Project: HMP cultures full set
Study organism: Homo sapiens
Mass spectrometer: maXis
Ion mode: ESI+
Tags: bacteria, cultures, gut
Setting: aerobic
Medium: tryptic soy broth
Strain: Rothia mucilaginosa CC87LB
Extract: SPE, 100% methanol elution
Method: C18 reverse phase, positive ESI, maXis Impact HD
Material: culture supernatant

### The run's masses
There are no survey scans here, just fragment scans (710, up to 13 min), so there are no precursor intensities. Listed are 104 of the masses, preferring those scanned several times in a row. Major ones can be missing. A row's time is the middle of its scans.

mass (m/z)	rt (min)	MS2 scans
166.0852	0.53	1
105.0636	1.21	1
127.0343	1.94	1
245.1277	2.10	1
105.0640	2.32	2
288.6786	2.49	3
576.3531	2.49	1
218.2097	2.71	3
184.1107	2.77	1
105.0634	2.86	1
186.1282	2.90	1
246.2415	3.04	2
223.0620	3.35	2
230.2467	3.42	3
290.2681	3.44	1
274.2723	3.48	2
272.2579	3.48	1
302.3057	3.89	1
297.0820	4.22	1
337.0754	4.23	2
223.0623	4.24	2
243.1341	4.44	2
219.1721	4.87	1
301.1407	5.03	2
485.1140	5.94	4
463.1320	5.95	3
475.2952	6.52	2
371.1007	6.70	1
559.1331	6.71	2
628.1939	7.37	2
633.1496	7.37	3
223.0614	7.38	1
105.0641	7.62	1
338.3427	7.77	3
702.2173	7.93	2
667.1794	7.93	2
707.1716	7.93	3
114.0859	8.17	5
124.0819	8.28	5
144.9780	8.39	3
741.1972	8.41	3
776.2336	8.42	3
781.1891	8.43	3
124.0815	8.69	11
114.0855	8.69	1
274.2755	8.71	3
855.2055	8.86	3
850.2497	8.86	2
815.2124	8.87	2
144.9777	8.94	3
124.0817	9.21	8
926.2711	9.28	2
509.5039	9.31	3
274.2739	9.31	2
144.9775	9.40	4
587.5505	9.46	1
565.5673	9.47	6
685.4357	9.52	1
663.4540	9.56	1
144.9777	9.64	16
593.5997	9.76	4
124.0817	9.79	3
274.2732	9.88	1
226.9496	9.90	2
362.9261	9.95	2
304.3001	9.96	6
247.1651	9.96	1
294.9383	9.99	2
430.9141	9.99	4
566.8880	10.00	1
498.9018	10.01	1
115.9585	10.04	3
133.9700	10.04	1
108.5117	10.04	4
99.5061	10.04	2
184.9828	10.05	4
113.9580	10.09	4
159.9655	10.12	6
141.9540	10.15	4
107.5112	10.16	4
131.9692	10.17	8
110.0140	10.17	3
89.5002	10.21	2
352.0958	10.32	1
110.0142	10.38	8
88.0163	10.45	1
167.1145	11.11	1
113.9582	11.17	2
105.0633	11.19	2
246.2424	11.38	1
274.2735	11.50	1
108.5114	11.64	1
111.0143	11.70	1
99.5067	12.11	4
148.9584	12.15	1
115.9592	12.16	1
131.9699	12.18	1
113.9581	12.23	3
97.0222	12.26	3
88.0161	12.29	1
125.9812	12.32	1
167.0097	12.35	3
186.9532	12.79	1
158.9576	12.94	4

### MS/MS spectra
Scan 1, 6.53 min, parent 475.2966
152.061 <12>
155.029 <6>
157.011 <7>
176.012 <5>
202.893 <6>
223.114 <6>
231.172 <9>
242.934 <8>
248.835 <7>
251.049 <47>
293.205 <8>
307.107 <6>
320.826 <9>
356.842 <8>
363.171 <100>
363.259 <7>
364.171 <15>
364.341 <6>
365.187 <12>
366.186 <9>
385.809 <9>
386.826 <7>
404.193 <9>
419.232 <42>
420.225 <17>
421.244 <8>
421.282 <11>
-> Likely formula C28H43O4P ([M+H]+, ion C28H44O4P+). (p = 0.75).
Possible structures for C28H43O4P [M+H]+ (probability): CC(C)(C)CC(C)(C)c1ccc(OP(=O)(O)Oc2ccc(C(C)(C)CC(C)(C)C)cc2)cc1, p=0.38; bis(4-octylphenyl) hydrogen phosphate, CCCCCCCCc1ccc(OP(=O)(O)Oc2ccc(CCCCCCCC)cc2)cc1, p=0.09; bis(4-tert-butylphenyl) 2-ethylhexyl phosphate, CCCCC(CC)COP(=O)(Oc1ccc(C(C)(C)C)cc1)Oc1ccc(C(C)(C)C)cc1, p=0.05; bis(2,4-ditert-butylphenyl) hydrogen phosphate, CC(C)(C)c1ccc(OP(=O)(O)Oc2ccc(C(C)(C)C)cc2C(C)(C)C)c(C(C)(C)C)c1, p=0.04; none of these, p=0.44
Peaks: 152.061 C12H8+•; 307.107 C16H20O4P+; 363.171 C20H28O4P+; 365.187 C20H30O4P+; 419.232 C24H36O4P+

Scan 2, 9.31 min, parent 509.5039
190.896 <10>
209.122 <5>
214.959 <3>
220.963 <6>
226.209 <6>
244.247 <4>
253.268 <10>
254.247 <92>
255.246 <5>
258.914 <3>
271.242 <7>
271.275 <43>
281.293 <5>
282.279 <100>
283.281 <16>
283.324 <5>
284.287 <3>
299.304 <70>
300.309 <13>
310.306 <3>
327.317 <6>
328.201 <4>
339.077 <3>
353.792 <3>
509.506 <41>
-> Likely formula C32H64N2O2 ([M+H]+, ion C32H65N2O2+). (p = 0.91).
Possible structures for C32H64N2O2 [M+H]+ (probability): N-[2-(tetradecanoylamino)ethyl]hexadecanamide, CCCCCCCCCCCCCCCC(=O)NCCNC(=O)CCCCCCCCCCCCC, p=0.50; none of these, p=0.50
Peaks: 254.247 C16H32NO+; 271.242 C20H31+; 271.275 C16H35N2O+; 281.293 C18H37N2+; 282.279 C18H36NO+; 299.304 C18H39N2O+; 509.506 precursor

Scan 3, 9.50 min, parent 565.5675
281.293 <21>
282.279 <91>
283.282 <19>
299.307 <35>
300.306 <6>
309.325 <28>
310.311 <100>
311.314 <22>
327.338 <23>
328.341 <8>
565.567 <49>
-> [M+H]+ of C36H72N2O2; probably N-[2-(hexadecanoylamino)ethyl]octadecanamide, CCCCCCCCCCCCCCCCCC(=O)NCCNC(=O)CCCCCCCCCCCCCCC or a near isomer. (p = 0.73). Class: Fatty Acyls.
Peaks: 281.293 C18H37N2+; 282.279 C18H36NO+; 299.307 C18H39N2O+; 309.325 C20H41N2+; 310.311 C20H40NO+; 327.338 C20H43N2O+; 565.567 precursor

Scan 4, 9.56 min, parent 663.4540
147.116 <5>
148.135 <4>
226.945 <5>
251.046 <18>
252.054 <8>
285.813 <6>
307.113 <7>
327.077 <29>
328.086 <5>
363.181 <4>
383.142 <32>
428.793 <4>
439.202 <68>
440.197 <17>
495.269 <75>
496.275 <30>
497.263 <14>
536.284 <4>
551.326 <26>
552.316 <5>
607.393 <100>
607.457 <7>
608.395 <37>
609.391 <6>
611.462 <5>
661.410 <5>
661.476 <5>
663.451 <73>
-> Tentatively Tris(2,4-di-tert-butylphenyl)phosphate, CC(C)(C)c1ccc(OP(=O)(Oc2ccc(C(C)(C)C)cc2C(C)(C)C)Oc2ccc(C(C)(C)C)cc2C(C)(C)C)c(C(C)(C)C)c1 (C42H63O4P, [M+H]+). (p = 0.59).
Possible structures for C42H63O4P [M+H]+ (probability): Tris(2,4-di-tert-butylphenyl)phosphate, CC(C)(C)c1ccc(OP(=O)(Oc2ccc(C(C)(C)C)cc2C(C)(C)C)Oc2ccc(C(C)(C)C)cc2C(C)(C)C)c(C(C)(C)C)c1, p=0.59; none of these, p=0.41
Peaks: 147.116 C11H15+; 251.046 C12H12O4P+; 307.113 C23H15O+; 383.142 C22H24O4P+; 439.202 C26H32O4P+; 496.275 C30H41O4P+•; 551.326 C34H48O4P+; 607.393 C38H56O4P+; 663.451 precursor

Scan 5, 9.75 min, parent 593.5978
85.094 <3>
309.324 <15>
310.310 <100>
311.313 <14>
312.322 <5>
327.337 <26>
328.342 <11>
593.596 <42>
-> [M+H]+ of C38H76N2O2; probably CCCCCCCCCCCCCCCCCC(=O)NCCNC(=O)CCCCCCCCCCCCCCCCC or a near isomer. (p = 0.73).
Peaks: 309.324 C20H41N2+; 310.310 C20H40NO+; 327.337 C20H43N2O+

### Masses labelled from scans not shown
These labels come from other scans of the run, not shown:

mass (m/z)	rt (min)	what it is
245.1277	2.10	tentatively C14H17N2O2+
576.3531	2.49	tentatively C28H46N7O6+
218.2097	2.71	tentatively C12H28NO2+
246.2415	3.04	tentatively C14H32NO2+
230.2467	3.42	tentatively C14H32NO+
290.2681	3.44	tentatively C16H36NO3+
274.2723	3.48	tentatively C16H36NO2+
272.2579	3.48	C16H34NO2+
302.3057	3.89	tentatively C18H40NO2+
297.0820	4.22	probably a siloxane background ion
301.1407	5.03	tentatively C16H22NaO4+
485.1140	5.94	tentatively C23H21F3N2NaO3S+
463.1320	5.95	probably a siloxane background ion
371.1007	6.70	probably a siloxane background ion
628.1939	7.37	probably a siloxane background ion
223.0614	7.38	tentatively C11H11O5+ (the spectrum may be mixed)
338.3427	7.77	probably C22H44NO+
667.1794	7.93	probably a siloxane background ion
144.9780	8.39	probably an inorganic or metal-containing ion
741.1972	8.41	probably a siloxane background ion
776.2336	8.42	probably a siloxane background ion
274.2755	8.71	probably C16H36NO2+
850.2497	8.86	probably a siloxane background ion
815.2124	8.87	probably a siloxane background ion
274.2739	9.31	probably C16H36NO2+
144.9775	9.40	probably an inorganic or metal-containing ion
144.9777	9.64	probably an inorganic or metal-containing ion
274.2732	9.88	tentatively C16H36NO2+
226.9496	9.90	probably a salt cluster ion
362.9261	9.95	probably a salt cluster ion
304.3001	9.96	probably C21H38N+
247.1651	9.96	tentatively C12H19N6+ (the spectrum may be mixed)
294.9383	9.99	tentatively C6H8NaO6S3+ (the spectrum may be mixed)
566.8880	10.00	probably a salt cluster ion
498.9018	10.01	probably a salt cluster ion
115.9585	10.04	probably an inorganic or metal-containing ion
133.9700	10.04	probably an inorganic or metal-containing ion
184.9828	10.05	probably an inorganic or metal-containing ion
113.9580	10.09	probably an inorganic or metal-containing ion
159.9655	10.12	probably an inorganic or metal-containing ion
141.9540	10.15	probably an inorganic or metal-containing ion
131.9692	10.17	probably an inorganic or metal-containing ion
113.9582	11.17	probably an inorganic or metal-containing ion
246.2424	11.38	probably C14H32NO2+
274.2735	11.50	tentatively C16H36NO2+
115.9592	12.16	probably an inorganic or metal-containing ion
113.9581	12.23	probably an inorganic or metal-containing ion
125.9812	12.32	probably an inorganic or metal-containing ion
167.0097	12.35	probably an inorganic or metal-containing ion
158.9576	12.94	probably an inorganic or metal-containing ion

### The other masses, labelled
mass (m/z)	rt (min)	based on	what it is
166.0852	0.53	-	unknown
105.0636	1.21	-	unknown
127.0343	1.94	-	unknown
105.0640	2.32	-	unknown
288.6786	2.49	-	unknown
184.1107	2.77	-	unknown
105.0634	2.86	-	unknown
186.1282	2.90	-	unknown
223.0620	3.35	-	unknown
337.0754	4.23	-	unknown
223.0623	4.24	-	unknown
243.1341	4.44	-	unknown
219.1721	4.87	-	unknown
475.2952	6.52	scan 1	probably C28H43O4P [M+H]+
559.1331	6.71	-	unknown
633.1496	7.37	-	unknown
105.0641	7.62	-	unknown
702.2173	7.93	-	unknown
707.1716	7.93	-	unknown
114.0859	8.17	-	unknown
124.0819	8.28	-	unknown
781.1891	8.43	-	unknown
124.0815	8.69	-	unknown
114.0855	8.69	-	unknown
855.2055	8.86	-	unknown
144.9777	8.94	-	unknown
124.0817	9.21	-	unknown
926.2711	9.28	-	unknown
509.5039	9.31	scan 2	probably C32H64N2O2 [M+H]+
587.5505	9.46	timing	probably [M+Na]+ of the molecule that gives 565.5673 (likely N-[2-(hexadecanoylamino)ethyl]octadecanamide or an isomer), usually a lab contaminant
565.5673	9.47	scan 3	likely N-[2-(hexadecanoylamino)ethyl]octadecanamide or an isomer, C36H72N2O2 [M+H]+, usually a lab contaminant
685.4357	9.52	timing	probably [M+Na]+ of the molecule that gives 663.4540 (tentatively Tris(2,4-di-tert-butylphenyl)phosphate), usually a lab contaminant
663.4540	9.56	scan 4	tentatively Tris(2,4-di-tert-butylphenyl)phosphate, C42H63O4P [M+H]+, usually a lab contaminant
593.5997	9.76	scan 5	likely CCCCCCCCCCCCCCCCCC(=O)NCCNC(=O)CCCCCCCCCCCCCCCCC or an isomer, C38H76N2O2 [M+H]+, usually a lab contaminant
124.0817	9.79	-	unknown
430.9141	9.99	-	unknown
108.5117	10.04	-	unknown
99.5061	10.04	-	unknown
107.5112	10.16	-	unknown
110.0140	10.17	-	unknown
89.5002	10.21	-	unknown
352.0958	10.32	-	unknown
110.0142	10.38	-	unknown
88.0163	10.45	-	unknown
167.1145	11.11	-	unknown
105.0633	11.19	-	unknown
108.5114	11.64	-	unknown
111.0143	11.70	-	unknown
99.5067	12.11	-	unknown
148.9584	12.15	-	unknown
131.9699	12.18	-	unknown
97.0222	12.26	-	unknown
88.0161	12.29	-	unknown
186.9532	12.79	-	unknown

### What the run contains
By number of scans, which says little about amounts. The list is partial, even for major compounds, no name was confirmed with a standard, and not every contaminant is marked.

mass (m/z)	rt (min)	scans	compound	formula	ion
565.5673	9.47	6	likely N-[2-(hexadecanoylamino)ethyl]octadecanamide or an isomer, usually a lab contaminant	C36H72N2O2	[M+H]+
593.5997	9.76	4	likely CCCCCCCCCCCCCCCCCC(=O)NCCNC(=O)CCCCCCCCCCCCCCCCC or an isomer, usually a lab contaminant	C38H76N2O2	[M+H]+
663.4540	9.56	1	tentatively Tris(2,4-di-tert-butylphenyl)phosphate, usually a lab contaminant	C42H63O4P	[M+H]+